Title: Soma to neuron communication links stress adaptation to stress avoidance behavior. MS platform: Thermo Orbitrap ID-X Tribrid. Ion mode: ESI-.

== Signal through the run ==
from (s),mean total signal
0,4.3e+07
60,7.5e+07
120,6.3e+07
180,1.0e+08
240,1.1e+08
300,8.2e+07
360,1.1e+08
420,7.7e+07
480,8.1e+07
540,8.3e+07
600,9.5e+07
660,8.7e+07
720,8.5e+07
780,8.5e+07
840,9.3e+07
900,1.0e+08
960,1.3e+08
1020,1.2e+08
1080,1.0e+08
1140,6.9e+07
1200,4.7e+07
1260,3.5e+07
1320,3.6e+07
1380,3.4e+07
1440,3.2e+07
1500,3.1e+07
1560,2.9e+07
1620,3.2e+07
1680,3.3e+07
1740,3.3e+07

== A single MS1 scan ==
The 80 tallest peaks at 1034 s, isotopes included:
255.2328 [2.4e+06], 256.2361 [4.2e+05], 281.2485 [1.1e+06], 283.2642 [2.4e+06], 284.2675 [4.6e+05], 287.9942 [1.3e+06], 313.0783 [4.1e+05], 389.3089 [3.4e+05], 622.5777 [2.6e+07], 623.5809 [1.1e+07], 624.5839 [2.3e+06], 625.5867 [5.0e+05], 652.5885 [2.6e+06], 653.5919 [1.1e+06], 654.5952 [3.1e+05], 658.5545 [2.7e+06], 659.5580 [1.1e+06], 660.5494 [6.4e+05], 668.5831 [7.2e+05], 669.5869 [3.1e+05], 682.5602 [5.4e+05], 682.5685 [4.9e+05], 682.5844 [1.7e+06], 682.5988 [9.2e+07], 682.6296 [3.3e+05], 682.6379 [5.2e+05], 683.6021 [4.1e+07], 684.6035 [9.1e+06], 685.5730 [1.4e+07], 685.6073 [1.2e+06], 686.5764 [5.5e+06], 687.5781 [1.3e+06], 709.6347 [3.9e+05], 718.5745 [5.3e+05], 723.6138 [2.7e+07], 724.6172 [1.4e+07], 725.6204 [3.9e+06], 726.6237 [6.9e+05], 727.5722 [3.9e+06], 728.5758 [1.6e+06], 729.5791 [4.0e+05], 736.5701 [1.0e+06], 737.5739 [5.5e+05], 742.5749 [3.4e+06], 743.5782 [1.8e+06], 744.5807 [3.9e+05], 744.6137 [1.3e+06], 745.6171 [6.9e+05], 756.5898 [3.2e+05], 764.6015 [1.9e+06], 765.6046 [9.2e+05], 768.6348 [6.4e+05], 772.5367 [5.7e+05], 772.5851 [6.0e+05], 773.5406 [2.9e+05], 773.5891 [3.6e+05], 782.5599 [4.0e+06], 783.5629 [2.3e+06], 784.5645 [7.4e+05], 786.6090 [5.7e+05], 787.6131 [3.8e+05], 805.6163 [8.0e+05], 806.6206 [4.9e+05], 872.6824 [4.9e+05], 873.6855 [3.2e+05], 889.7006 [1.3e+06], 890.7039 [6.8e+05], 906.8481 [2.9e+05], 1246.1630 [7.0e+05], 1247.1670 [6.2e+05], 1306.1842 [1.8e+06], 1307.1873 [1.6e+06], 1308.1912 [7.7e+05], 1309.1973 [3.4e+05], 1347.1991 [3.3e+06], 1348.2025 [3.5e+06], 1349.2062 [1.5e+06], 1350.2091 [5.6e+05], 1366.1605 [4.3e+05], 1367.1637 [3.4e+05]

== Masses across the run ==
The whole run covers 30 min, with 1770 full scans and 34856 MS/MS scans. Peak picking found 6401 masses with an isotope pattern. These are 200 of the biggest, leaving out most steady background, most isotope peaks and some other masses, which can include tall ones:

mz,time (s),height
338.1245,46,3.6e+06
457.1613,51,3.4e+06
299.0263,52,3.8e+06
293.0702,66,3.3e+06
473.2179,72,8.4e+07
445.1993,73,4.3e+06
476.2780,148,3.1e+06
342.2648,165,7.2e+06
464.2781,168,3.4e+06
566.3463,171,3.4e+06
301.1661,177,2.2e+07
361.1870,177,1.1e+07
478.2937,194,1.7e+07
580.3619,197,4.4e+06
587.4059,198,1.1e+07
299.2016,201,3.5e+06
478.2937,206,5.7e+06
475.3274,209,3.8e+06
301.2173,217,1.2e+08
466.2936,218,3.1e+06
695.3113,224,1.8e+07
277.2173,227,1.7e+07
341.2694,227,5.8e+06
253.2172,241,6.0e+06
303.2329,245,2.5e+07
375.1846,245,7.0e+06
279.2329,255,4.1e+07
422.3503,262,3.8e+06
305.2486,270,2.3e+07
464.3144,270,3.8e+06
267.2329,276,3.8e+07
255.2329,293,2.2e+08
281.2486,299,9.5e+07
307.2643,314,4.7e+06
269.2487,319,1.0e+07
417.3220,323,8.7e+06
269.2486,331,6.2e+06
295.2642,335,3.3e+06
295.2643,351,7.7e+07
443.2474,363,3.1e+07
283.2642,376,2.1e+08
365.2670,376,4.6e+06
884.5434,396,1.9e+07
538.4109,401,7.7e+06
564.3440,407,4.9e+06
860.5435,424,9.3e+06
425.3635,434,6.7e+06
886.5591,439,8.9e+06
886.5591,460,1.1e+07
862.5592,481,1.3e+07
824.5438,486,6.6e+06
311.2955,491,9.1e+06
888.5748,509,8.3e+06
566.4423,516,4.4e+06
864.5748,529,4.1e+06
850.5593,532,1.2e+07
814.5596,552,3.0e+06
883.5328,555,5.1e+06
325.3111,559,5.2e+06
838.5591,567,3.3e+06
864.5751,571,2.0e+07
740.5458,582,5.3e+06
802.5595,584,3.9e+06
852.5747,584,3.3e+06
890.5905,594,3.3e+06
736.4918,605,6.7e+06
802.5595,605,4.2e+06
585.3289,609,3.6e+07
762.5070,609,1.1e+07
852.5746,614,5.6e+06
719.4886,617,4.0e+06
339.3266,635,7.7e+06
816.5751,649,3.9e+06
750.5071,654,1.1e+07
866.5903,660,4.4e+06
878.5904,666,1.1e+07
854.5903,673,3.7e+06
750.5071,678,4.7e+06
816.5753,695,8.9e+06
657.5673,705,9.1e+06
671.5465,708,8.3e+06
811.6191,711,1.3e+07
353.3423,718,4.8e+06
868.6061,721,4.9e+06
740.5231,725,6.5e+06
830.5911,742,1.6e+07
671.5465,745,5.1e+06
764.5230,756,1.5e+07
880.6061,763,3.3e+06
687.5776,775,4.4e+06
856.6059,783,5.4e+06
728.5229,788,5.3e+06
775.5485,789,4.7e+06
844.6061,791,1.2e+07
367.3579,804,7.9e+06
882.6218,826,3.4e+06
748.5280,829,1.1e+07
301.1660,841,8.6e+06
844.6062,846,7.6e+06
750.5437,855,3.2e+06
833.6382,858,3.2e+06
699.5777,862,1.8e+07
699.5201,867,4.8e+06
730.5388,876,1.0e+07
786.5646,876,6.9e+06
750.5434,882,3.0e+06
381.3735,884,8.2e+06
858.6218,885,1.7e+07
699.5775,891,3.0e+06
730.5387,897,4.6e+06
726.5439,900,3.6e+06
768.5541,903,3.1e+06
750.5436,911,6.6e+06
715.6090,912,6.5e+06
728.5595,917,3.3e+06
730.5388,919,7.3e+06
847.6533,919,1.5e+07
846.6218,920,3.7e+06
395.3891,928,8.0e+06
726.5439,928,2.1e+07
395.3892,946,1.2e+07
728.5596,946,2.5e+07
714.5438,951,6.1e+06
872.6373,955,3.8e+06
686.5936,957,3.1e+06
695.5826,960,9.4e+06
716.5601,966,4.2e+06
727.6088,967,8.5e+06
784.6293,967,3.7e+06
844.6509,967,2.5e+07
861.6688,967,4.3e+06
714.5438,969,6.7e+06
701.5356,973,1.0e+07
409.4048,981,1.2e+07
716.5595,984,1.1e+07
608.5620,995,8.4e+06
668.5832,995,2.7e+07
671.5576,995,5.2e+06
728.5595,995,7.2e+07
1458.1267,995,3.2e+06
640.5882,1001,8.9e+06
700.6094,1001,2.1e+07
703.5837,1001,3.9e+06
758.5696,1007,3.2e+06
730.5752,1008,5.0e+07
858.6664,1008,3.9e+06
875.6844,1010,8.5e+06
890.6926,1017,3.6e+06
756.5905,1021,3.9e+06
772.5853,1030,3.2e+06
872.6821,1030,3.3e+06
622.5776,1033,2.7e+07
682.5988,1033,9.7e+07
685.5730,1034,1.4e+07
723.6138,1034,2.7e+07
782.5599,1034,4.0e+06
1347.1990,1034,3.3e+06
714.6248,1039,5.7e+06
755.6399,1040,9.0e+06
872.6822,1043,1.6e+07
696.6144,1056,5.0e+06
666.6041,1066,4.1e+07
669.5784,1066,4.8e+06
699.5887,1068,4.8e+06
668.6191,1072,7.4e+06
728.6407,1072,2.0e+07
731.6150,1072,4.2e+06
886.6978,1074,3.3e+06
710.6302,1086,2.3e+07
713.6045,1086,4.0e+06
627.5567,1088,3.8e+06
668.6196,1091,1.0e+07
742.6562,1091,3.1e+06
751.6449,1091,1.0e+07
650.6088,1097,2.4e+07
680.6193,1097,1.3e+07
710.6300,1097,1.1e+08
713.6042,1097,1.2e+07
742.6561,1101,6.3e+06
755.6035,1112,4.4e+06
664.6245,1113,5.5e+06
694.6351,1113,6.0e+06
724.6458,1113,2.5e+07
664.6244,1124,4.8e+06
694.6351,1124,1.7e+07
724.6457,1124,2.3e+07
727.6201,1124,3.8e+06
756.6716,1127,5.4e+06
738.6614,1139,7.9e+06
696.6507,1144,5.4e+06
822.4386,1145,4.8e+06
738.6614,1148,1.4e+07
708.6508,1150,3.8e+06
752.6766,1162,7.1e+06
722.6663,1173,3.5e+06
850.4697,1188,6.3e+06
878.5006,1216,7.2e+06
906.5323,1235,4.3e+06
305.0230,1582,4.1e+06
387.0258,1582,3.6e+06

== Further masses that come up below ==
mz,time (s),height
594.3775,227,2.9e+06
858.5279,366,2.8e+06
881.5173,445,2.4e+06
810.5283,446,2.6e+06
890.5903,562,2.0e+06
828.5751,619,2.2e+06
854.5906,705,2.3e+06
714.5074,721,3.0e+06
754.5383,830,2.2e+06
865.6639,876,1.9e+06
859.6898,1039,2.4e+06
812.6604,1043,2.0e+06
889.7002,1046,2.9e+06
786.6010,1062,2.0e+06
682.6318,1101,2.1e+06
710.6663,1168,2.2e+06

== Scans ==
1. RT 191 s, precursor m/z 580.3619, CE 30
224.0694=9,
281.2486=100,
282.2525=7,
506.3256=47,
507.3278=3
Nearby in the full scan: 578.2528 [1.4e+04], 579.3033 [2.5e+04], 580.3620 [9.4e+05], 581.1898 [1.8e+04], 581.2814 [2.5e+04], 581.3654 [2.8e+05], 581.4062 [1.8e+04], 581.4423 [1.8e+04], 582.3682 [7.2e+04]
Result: Tentatively the lipid LPC 18:1 (C26H52NO7P, [M+CH3COO]-).
Fragment ions:
- 224.0694 C7H15NO5P-
- 281.2486 C18H33O2-
- 506.3256 C25H49NO7P-

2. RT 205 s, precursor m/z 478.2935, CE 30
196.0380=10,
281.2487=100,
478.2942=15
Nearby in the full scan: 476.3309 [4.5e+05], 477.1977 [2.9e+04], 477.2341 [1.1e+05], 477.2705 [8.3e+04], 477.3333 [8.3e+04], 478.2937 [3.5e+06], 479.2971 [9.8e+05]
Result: Lipid: LPE 18:1 (C23H46NO7P, [M-H]-).
Fragment ions:
- 196.0380 C5H11NO5P-
- 281.2487 C18H33O2-
- 478.2942 C23H45NO7P- precursor

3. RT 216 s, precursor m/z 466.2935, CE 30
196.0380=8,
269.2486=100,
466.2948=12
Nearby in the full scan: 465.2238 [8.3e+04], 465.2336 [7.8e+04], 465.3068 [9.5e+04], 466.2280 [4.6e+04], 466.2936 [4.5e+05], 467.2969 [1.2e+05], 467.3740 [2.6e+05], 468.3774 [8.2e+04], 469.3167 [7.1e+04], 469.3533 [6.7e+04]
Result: Fragments are those of a lysophosphatidylethanolamine. Mass fits LPE 17:0, C22H46NO7P, as [M-H]-.
Fragment ions:
- 196.0380 C5H11NO5P-
- 269.2486 C17H33O2-
- 466.2948 C22H45NO7P- precursor

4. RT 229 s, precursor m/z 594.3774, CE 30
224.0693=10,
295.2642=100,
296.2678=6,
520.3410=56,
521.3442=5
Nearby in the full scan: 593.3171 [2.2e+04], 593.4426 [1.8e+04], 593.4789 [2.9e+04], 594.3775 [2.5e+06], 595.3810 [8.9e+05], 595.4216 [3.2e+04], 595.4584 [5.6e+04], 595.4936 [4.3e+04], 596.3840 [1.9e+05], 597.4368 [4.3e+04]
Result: Tentatively the lipid LPC 19:1 (C27H54NO7P, [M+CH3COO]-).
Fragment ions:
- 224.0693 C7H15NO5P-
- 295.2642 C19H35O2-
- 520.3410 C26H51NO7P-

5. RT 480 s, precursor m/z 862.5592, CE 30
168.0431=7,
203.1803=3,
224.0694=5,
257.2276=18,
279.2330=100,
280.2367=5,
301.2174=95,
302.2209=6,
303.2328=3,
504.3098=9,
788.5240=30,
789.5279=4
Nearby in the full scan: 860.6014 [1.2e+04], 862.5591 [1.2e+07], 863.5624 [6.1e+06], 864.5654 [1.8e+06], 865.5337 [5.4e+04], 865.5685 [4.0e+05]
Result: PC 18:2_20:5, C46H78NO8P, [M+CH3COO]-; phosphatidylcholine by its class-specific fragments.
Fragment ions:
- 168.0431 C4H11NO4P-
- 224.0694 C7H15NO5P-
- 257.2276 C19H29-
- 279.2330 C18H31O2-
- 301.2174 C20H29O2-
- 504.3098 C25H47NO7P-
- 788.5240 C45H75NO8P-

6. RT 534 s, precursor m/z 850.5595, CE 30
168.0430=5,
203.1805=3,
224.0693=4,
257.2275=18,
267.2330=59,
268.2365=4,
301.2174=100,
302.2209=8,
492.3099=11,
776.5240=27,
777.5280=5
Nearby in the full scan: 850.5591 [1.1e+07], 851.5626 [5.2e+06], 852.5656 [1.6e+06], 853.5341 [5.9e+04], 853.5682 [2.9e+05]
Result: Fragments are those of a phosphatidylcholine. Mass fits PC 17:1_20:5, C45H78NO8P, as [M+CH3COO]-.
Fragment ions:
- 168.0430 C4H11NO4P-
- 224.0693 C7H15NO5P-
- 257.2275 C19H29-
- 267.2330 C17H31O2-
- 301.2174 C20H29O2-
- 492.3099 C24H47NO7P-
- 776.5240 C44H75NO8P-

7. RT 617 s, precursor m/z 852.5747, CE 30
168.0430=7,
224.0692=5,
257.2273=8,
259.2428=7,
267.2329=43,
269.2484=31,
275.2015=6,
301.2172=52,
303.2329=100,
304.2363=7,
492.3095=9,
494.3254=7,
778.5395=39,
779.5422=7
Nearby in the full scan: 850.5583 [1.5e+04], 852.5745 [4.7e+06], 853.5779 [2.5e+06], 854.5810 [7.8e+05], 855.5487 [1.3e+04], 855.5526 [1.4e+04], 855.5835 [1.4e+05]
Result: Level 3: PC 37:5 | C45H80NO8P | [M+CH3COO]-.
Fragment ions:
- 168.0430 C4H11NO4P-
- 224.0692 C7H15NO5P-
- 257.2273 C19H29-
- 259.2428 C19H31-
- 267.2329 C17H31O2-
- 269.2484 C17H33O2-
- 275.2015 C18H27O2-
- 301.2172 C20H29O2-
- 303.2329 C20H31O2-
- 492.3095 C24H47NO7P-
- 494.3254 C24H49NO7P-
- 778.5395 C44H77NO8P-

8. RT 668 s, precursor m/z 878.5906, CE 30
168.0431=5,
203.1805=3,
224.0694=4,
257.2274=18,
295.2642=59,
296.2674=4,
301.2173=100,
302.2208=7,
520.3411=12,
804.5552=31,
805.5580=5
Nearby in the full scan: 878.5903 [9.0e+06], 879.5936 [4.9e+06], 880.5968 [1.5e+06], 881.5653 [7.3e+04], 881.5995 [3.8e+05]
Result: [M+CH3COO]- of PC 19:1_20:5, C47H82NO8P (rule-based lipid annotation).
Fragment ions:
- 168.0431 C4H11NO4P-
- 257.2274 C19H29-
- 295.2642 C19H35O2-
- 301.2173 C20H29O2-
- 520.3411 C26H51NO7P-
- 804.5552 C46H79NO8P-

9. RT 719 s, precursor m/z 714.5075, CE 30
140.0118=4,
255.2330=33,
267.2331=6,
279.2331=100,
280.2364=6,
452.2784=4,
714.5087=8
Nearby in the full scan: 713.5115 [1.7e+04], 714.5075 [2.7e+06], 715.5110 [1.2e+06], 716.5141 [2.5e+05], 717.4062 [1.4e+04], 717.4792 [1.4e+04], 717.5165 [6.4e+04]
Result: The fragments point to phosphatidylethanolamine: PE 16:0_18:2, C39H74NO8P, [M-H]-. Chain lengths come from the fragments; sn-positions and double-bond positions are open.
Fragment ions:
- 255.2330 C16H31O2-
- 267.2331 C17H31O2-
- 279.2331 C18H31O2-
- 452.2784 C21H43NO7P-
- 714.5087 C39H73NO8P- precursor

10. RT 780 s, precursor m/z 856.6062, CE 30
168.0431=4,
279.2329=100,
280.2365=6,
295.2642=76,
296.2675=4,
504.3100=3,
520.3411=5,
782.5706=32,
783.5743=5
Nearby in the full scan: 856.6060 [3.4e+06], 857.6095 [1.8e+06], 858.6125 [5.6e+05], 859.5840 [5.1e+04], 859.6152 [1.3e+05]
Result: [M+CH3COO]- of PC 18:2_19:1, C45H84NO8P (rule-based lipid annotation).
Fragment ions:
- 168.0431 C4H11NO4P-
- 279.2329 C18H31O2-
- 295.2642 C19H35O2-
- 520.3411 C26H51NO7P-
- 782.5706 C44H81NO8P-

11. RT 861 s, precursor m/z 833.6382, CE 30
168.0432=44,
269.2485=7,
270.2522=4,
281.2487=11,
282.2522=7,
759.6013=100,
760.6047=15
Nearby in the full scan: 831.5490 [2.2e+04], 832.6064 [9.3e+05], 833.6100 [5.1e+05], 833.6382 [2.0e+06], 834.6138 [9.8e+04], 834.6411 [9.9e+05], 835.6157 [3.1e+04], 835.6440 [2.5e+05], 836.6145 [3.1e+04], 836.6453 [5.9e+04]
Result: Likely the lipid SM 38:1;O3 (C43H87N2O7P, [M+CH3COO]-).
Fragment ions:
- 168.0432 C4H11NO4P-
- 269.2485 C17H33O2-
- 281.2487 C18H33O2-
- 759.6013 C42H84N2O7P-

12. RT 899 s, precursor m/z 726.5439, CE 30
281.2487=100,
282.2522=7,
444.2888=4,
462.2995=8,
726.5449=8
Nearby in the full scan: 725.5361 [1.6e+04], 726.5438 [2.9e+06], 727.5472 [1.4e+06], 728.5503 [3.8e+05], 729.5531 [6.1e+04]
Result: [M-H]- of PE O-36:3, C41H78NO7P.
Fragment ions:
- 281.2487 C18H33O2-
- 462.2995 C23H45NO6P-
- 726.5449 C41H77NO7P- precursor

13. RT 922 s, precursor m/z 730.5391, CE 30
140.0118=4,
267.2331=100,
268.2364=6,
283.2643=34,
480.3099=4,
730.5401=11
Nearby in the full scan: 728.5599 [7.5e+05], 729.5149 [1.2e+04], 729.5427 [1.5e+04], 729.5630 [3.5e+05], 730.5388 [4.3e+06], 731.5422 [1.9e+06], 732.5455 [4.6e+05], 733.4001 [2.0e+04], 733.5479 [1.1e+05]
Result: Lipid: PE 17:1_18:0 (C40H78NO8P, [M-H]-).
Fragment ions:
- 267.2331 C17H31O2-
- 283.2643 C18H35O2-
- 480.3099 C23H47NO7P-
- 730.5401 C40H77NO8P- precursor

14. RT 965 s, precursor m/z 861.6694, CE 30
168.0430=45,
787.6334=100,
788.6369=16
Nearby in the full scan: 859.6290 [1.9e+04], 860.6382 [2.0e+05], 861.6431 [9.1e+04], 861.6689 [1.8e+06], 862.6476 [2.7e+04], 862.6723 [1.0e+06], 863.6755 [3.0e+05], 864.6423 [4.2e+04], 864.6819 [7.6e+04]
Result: [M+CH3COO]- of SM 40:1;O3, C45H91N2O7P.
Fragment ions:
- 168.0430 C4H11NO4P-
- 787.6334 C44H88N2O7P-

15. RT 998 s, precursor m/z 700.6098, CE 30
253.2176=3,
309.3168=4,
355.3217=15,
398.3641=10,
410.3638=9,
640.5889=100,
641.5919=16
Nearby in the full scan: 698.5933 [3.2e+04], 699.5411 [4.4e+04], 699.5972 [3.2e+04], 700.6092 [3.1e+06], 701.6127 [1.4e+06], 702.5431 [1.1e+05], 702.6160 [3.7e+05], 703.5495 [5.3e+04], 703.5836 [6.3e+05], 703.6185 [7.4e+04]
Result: [M+CH3COO]- of Cer 39:0;O4, C39H79NO5.
Fragment ions:
- 355.3217 C22H43O3-
- 398.3641 C24H48NO3-
- 410.3638 C25H48NO3-
- 640.5889 C39H78NO5-

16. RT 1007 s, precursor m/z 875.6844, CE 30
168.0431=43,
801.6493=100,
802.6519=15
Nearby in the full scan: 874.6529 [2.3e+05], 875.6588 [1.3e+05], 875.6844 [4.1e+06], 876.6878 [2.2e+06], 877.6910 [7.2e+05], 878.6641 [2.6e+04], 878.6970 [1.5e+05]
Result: Likely the lipid SM 41:1;O3 (C46H93N2O7P, [M+CH3COO]-).
Fragment ions:
- 168.0431 C4H11NO4P-
- 801.6493 C45H90N2O7P-

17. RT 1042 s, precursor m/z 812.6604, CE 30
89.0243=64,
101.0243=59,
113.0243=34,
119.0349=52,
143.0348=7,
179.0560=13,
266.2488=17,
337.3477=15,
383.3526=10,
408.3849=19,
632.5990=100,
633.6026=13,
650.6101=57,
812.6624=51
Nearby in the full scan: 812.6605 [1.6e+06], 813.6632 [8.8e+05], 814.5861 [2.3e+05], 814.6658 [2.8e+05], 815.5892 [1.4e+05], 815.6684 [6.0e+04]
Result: [M-H]- of HexCer 41:1;O3, C47H91NO9.
Fragment ions:
- 89.0243 C3H5O3-
- 101.0243 C4H5O3-
- 113.0243 C5H5O3-
- 119.0349 C4H7O4-
- 143.0348 C6H7O4-
- 179.0560 C6H11O6-
- 266.2488 C17H32NO-
- 337.3477 C23H45O-
- 383.3526 C24H47O3-
- 408.3849 C26H50NO2-
- 632.5990 C41H78NO3-
- 650.6101 C41H80NO4-
- 812.6624 C47H90NO9- precursor

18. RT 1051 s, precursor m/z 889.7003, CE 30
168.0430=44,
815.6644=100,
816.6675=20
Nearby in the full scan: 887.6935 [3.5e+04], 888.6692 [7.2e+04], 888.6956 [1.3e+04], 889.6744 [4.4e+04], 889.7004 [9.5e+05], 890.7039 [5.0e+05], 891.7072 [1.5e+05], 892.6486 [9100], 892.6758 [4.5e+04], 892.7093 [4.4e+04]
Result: [M+CH3COO]- of SM 42:1;O3, C47H95N2O7P.
Fragment ions:
- 168.0430 C4H11NO4P-
- 815.6644 C46H92N2O7P-

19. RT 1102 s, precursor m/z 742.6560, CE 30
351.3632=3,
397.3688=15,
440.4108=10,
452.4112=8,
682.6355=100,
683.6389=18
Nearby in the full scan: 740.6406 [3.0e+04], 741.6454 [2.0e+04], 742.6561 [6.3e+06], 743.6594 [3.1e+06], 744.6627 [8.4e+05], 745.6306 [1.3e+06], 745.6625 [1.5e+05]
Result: [M+CH3COO]- of Cer 42:0;O4, C42H85NO5.
Fragment ions:
- 397.3688 C25H49O3-
- 440.4108 C27H54NO3-
- 452.4112 C28H54NO3-
- 682.6355 C42H84NO5-

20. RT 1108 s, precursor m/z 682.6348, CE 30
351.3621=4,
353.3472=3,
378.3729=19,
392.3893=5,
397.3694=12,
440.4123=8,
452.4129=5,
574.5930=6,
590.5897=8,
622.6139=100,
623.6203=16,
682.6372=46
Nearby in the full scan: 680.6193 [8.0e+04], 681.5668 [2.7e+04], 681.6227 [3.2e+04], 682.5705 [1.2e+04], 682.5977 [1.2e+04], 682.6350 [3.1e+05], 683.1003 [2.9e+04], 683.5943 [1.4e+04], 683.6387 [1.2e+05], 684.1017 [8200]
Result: [M+CH3COO]- of Cer 40:0;O2, C40H81NO3.
Fragment ions:
- 392.3893 C26H50NO-
- 397.3694 C25H49O3-
- 440.4123 C27H54NO3-
- 574.5930 C39H76NO-
- 590.5897 C39H76NO2-
- 622.6139 C40H80NO3-
- 682.6372 C42H84NO5- precursor

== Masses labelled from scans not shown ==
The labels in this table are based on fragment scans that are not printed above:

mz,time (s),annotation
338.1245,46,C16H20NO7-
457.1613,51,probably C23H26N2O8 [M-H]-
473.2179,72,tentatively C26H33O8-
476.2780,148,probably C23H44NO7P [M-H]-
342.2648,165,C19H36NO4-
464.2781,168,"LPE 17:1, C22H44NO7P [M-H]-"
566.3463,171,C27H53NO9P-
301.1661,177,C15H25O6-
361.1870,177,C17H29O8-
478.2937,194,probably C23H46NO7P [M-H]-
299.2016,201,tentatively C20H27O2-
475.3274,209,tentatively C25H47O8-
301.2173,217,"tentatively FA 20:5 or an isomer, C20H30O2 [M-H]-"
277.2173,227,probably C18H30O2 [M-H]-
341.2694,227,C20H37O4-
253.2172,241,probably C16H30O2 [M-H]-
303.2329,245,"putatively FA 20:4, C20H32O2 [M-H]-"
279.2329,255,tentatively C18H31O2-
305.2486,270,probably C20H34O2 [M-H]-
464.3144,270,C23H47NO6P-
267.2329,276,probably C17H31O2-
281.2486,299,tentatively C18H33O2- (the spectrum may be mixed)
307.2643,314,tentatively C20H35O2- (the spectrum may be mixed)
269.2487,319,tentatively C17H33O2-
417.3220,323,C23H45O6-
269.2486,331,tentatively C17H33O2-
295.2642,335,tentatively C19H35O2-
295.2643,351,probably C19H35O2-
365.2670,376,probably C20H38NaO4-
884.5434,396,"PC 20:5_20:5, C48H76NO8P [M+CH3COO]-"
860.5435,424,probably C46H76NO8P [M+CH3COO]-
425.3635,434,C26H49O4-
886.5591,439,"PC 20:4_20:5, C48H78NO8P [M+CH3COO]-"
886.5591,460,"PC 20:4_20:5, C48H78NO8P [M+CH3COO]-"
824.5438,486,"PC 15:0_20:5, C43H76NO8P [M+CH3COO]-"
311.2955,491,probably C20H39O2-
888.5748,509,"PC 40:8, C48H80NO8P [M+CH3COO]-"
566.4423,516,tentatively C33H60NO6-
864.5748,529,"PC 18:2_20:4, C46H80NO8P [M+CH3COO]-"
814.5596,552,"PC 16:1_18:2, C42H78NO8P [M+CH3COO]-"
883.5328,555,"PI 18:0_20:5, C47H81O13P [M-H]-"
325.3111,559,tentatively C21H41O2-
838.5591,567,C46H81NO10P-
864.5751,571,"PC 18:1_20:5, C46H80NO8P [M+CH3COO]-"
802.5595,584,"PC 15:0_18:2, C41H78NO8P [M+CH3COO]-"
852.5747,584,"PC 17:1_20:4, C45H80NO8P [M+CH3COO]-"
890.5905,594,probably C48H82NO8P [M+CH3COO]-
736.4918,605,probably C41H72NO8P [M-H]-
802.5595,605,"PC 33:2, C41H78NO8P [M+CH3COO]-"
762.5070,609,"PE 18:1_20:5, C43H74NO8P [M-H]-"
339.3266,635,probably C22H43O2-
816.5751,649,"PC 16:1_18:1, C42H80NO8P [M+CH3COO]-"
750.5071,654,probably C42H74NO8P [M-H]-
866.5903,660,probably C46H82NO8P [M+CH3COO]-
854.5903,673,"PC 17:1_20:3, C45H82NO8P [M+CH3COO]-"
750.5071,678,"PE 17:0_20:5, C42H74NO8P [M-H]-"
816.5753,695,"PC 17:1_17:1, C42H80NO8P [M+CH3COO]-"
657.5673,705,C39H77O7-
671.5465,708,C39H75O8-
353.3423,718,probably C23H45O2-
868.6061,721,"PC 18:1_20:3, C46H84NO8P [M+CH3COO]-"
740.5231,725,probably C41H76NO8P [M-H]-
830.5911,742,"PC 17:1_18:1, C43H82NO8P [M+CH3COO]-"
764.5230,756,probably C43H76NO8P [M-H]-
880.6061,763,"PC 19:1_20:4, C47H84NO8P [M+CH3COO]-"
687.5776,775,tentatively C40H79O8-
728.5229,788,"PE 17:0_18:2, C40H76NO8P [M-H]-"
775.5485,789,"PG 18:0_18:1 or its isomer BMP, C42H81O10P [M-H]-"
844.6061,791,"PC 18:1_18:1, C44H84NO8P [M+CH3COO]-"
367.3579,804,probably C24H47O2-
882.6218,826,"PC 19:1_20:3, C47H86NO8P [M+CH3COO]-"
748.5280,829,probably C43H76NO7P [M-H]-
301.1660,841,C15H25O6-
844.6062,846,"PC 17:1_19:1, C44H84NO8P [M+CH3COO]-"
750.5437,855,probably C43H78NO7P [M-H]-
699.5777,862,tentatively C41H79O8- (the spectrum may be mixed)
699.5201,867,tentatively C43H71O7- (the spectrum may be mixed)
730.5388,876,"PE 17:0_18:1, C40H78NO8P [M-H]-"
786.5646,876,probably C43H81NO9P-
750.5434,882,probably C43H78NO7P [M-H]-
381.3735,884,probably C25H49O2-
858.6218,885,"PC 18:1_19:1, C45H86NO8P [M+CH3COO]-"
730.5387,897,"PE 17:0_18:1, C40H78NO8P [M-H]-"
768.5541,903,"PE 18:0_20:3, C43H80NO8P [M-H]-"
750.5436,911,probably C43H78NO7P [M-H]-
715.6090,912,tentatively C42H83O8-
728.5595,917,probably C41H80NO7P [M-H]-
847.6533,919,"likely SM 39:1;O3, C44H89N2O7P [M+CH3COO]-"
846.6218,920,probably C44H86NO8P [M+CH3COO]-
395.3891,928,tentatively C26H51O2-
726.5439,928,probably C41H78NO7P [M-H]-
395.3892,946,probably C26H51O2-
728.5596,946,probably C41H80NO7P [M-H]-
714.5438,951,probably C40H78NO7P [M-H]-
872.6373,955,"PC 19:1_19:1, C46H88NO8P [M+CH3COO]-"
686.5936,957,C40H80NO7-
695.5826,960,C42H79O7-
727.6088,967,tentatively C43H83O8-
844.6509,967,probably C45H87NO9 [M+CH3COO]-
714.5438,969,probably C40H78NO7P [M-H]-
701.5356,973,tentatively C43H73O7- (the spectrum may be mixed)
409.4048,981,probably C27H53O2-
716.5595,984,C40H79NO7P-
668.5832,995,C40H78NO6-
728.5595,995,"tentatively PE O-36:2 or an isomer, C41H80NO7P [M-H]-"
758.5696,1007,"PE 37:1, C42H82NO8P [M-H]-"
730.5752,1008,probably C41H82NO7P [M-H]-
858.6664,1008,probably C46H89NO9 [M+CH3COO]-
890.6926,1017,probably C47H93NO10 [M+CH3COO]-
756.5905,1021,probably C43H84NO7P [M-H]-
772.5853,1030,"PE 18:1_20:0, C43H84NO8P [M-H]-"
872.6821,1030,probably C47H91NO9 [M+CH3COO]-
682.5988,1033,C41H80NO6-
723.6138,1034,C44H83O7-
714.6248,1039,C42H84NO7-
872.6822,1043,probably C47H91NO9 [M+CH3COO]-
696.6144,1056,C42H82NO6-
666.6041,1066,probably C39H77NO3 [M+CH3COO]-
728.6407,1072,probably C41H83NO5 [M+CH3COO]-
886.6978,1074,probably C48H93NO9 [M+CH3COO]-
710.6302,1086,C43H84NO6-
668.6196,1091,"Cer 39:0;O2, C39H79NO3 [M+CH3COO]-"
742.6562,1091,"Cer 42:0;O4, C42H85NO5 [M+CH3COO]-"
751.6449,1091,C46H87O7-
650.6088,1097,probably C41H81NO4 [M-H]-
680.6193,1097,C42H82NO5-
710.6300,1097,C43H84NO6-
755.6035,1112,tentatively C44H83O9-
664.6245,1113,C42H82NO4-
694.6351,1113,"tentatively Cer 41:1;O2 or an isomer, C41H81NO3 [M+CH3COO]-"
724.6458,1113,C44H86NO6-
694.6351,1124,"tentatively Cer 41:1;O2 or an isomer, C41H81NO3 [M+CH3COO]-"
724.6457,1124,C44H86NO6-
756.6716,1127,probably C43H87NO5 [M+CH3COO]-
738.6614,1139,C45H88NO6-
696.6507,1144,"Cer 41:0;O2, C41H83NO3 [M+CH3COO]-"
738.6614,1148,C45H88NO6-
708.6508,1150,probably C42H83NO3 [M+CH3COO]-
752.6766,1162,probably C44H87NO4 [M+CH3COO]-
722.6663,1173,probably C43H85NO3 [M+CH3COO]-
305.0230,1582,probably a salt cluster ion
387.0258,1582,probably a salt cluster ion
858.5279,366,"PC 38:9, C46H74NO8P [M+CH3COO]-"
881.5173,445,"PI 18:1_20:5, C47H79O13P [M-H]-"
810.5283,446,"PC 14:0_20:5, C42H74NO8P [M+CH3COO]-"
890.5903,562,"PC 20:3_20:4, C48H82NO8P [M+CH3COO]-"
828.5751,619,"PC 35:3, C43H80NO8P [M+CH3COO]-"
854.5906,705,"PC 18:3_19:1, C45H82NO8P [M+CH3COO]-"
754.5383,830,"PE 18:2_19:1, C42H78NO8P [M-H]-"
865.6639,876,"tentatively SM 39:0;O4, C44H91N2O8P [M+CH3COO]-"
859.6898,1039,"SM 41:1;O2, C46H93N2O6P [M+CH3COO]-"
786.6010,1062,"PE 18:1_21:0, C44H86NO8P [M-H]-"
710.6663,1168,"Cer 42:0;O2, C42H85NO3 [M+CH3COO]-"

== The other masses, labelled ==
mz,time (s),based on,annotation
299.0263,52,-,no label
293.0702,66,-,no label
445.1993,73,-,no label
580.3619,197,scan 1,"tentatively LPC 18:1, C26H52NO7P [M+CH3COO]-"
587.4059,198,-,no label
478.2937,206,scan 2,"LPE 18:1, C23H46NO7P [M-H]-"
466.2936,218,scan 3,"LPE 17:0, C22H46NO7P [M-H]-"
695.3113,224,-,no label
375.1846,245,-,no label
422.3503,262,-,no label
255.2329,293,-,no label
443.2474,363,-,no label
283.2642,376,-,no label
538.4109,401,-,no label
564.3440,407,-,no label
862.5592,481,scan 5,"PC 18:2_20:5, C46H78NO8P [M+CH3COO]-"
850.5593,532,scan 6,"PC 17:1_20:5, C45H78NO8P [M+CH3COO]-"
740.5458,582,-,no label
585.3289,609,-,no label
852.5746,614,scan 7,"PC 37:5, C45H80NO8P [M+CH3COO]-"
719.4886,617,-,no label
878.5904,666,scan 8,"PC 19:1_20:5, C47H82NO8P [M+CH3COO]-"
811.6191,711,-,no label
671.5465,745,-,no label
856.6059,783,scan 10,"PC 18:2_19:1, C45H84NO8P [M+CH3COO]-"
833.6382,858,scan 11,"likely SM 38:1;O3, C43H87N2O7P [M+CH3COO]-"
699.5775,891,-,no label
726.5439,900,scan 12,"PE O-36:3, C41H78NO7P [M-H]-"
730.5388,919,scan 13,"PE 17:1_18:0, C40H78NO8P [M-H]-"
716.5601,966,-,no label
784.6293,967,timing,probably [M-H]- of the molecule that gives 844.6509 (C45H87NO9)
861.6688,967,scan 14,"SM 40:1;O3, C45H91N2O7P [M+CH3COO]-"
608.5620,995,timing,probably [M-H]- of the molecule that gives 668.5832 (C38H75NO4)
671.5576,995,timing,probably [M+NO3]- of the molecule that gives 668.5832 (C38H75NO4)
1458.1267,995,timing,probably [2M-H]- of the molecule that gives 728.5595 (tentatively PE O-36:2 or an isomer)
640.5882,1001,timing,probably [M-H]- of the molecule that gives 700.6094 (Cer 39:0;O4)
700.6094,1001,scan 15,"Cer 39:0;O4, C39H79NO5 [M+CH3COO]-"
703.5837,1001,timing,probably [M+NO3]- of the molecule that gives 700.6094 (Cer 39:0;O4)
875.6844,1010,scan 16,"likely SM 41:1;O3, C46H93N2O7P [M+CH3COO]-"
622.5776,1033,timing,probably [M-H]- of the molecule that gives 682.5988 (C39H77NO4)
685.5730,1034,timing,probably [M+NO3]- of the molecule that gives 682.5988 (C39H77NO4)
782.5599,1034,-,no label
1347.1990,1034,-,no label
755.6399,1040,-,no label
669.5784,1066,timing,probably [M+NO3]- of the molecule that gives 666.6041 (C39H77NO3)
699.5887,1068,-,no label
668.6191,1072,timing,probably [M-H]- of the molecule that gives 728.6407 (C41H83NO5)
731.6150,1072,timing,probably [M+NO3]- of the molecule that gives 728.6407 (C41H83NO5)
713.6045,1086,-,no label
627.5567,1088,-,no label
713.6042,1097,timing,probably [M+NO3]- of the molecule that gives 650.6088 (C41H81NO4)
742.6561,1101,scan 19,"Cer 42:0;O4, C42H85NO5 [M+CH3COO]-"
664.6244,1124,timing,probably [M-H]- of the molecule that gives 724.6457 (C42H83NO4)
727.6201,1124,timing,probably [M+NO3]- of the molecule that gives 724.6457 (C42H83NO4)
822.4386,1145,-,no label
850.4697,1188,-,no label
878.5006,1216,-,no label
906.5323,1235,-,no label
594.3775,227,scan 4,"tentatively LPC 19:1, C27H54NO7P [M+CH3COO]-"
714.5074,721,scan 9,"PE 16:0_18:2, C39H74NO8P [M-H]-"
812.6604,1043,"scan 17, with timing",probably [M-H]- of the molecule that gives 872.6822 (C47H91NO9)
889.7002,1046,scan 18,"SM 42:1;O3, C47H95N2O7P [M+CH3COO]-"
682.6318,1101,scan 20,"Cer 40:0;O2, C40H81NO3 [M+CH3COO]-"

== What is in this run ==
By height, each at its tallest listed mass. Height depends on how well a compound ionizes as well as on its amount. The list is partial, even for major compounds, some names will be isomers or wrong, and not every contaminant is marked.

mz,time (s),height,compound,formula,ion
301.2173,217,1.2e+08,tentatively FA 20:5 or an isomer,C20H30O2,[M-H]-
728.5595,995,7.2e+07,tentatively PE O-36:2 or an isomer,C41H80NO7P,[M-H]-
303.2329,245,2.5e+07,putatively FA 20:4,C20H32O2,[M-H]-
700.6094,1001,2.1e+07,Cer 39:0;O4,C39H79NO5,[M+CH3COO]-
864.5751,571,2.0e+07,PC 18:1_20:5,C46H80NO8P,[M+CH3COO]-
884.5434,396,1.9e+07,PC 20:5_20:5,C48H76NO8P,[M+CH3COO]-
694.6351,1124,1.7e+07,tentatively Cer 41:1;O2 or an isomer,C41H81NO3,[M+CH3COO]-
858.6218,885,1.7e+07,PC 18:1_19:1,C45H86NO8P,[M+CH3COO]-
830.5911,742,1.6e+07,PC 17:1_18:1,C43H82NO8P,[M+CH3COO]-
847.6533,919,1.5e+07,likely SM 39:1;O3,C44H89N2O7P,[M+CH3COO]-
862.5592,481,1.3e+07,PC 18:2_20:5,C46H78NO8P,[M+CH3COO]-
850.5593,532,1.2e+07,PC 17:1_20:5,C45H78NO8P,[M+CH3COO]-
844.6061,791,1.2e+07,PC 18:1_18:1,C44H84NO8P,[M+CH3COO]-
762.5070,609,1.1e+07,PE 18:1_20:5,C43H74NO8P,[M-H]-
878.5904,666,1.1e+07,PC 19:1_20:5,C47H82NO8P,[M+CH3COO]-
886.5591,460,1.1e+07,PC 20:4_20:5,C48H78NO8P,[M+CH3COO]-
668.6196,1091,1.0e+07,Cer 39:0;O2,C39H79NO3,[M+CH3COO]-
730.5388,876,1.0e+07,PE 17:0_18:1,C40H78NO8P,[M-H]-
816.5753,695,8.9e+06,PC 17:1_17:1,C42H80NO8P,[M+CH3COO]-
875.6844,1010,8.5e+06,likely SM 41:1;O3,C46H93N2O7P,[M+CH3COO]-
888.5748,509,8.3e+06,PC 40:8,C48H80NO8P,[M+CH3COO]-
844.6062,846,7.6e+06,PC 17:1_19:1,C44H84NO8P,[M+CH3COO]-
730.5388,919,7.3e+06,PE 17:1_18:0,C40H78NO8P,[M-H]-
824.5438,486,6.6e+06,PC 15:0_20:5,C43H76NO8P,[M+CH3COO]-
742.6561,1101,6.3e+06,Cer 42:0;O4,C42H85NO5,[M+CH3COO]-
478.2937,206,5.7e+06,LPE 18:1,C23H46NO7P,[M-H]-
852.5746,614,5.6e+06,PC 37:5,C45H80NO8P,[M+CH3COO]-
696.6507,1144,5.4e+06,Cer 41:0;O2,C41H83NO3,[M+CH3COO]-
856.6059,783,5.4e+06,PC 18:2_19:1,C45H84NO8P,[M+CH3COO]-
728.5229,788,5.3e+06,PE 17:0_18:2,C40H76NO8P,[M-H]-
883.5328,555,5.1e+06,PI 18:0_20:5,C47H81O13P,[M-H]-
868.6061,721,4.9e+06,PC 18:1_20:3,C46H84NO8P,[M+CH3COO]-
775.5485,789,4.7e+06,PG 18:0_18:1 or its isomer BMP,C42H81O10P,[M-H]-
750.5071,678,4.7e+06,PE 17:0_20:5,C42H74NO8P,[M-H]-
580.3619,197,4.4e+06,tentatively LPC 18:1,C26H52NO7P,[M+CH3COO]-
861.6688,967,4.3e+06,SM 40:1;O3,C45H91N2O7P,[M+CH3COO]-
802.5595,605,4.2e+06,PC 33:2,C41H78NO8P,[M+CH3COO]-
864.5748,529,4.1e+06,PC 18:2_20:4,C46H80NO8P,[M+CH3COO]-
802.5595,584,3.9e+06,PC 15:0_18:2,C41H78NO8P,[M+CH3COO]-
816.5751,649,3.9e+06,PC 16:1_18:1,C42H80NO8P,[M+CH3COO]-
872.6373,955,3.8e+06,PC 19:1_19:1,C46H88NO8P,[M+CH3COO]-
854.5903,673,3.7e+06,PC 17:1_20:3,C45H82NO8P,[M+CH3COO]-
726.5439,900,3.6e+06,PE O-36:3,C41H78NO7P,[M-H]-
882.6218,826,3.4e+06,PC 19:1_20:3,C47H86NO8P,[M+CH3COO]-
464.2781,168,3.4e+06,LPE 17:1,C22H44NO7P,[M-H]-
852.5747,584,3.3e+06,PC 17:1_20:4,C45H80NO8P,[M+CH3COO]-
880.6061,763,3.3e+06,PC 19:1_20:4,C47H84NO8P,[M+CH3COO]-
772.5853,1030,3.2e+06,PE 18:1_20:0,C43H84NO8P,[M-H]-
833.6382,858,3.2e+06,likely SM 38:1;O3,C43H87N2O7P,[M+CH3COO]-
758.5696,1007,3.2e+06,PE 37:1,C42H82NO8P,[M-H]-
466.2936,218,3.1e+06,LPE 17:0,C22H46NO7P,[M-H]-
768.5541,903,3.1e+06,PE 18:0_20:3,C43H80NO8P,[M-H]-
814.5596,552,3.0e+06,PC 16:1_18:2,C42H78NO8P,[M+CH3COO]-
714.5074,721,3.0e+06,PE 16:0_18:2,C39H74NO8P,[M-H]-
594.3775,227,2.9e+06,tentatively LPC 19:1,C27H54NO7P,[M+CH3COO]-
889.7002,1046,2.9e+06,SM 42:1;O3,C47H95N2O7P,[M+CH3COO]-
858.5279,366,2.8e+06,PC 38:9,C46H74NO8P,[M+CH3COO]-
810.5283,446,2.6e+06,PC 14:0_20:5,C42H74NO8P,[M+CH3COO]-
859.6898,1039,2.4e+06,SM 41:1;O2,C46H93N2O6P,[M+CH3COO]-
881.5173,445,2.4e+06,PI 18:1_20:5,C47H79O13P,[M-H]-
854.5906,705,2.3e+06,PC 18:3_19:1,C45H82NO8P,[M+CH3COO]-
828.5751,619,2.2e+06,PC 35:3,C43H80NO8P,[M+CH3COO]-
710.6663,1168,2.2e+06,Cer 42:0;O2,C42H85NO3,[M+CH3COO]-
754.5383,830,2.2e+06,PE 18:2_19:1,C42H78NO8P,[M-H]-
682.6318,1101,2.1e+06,Cer 40:0;O2,C40H81NO3,[M+CH3COO]-
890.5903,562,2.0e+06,PC 20:3_20:4,C48H82NO8P,[M+CH3COO]-
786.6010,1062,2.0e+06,PE 18:1_21:0,C44H86NO8P,[M-H]-
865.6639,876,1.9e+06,tentatively SM 39:0;O4,C44H91N2O8P,[M+CH3COO]-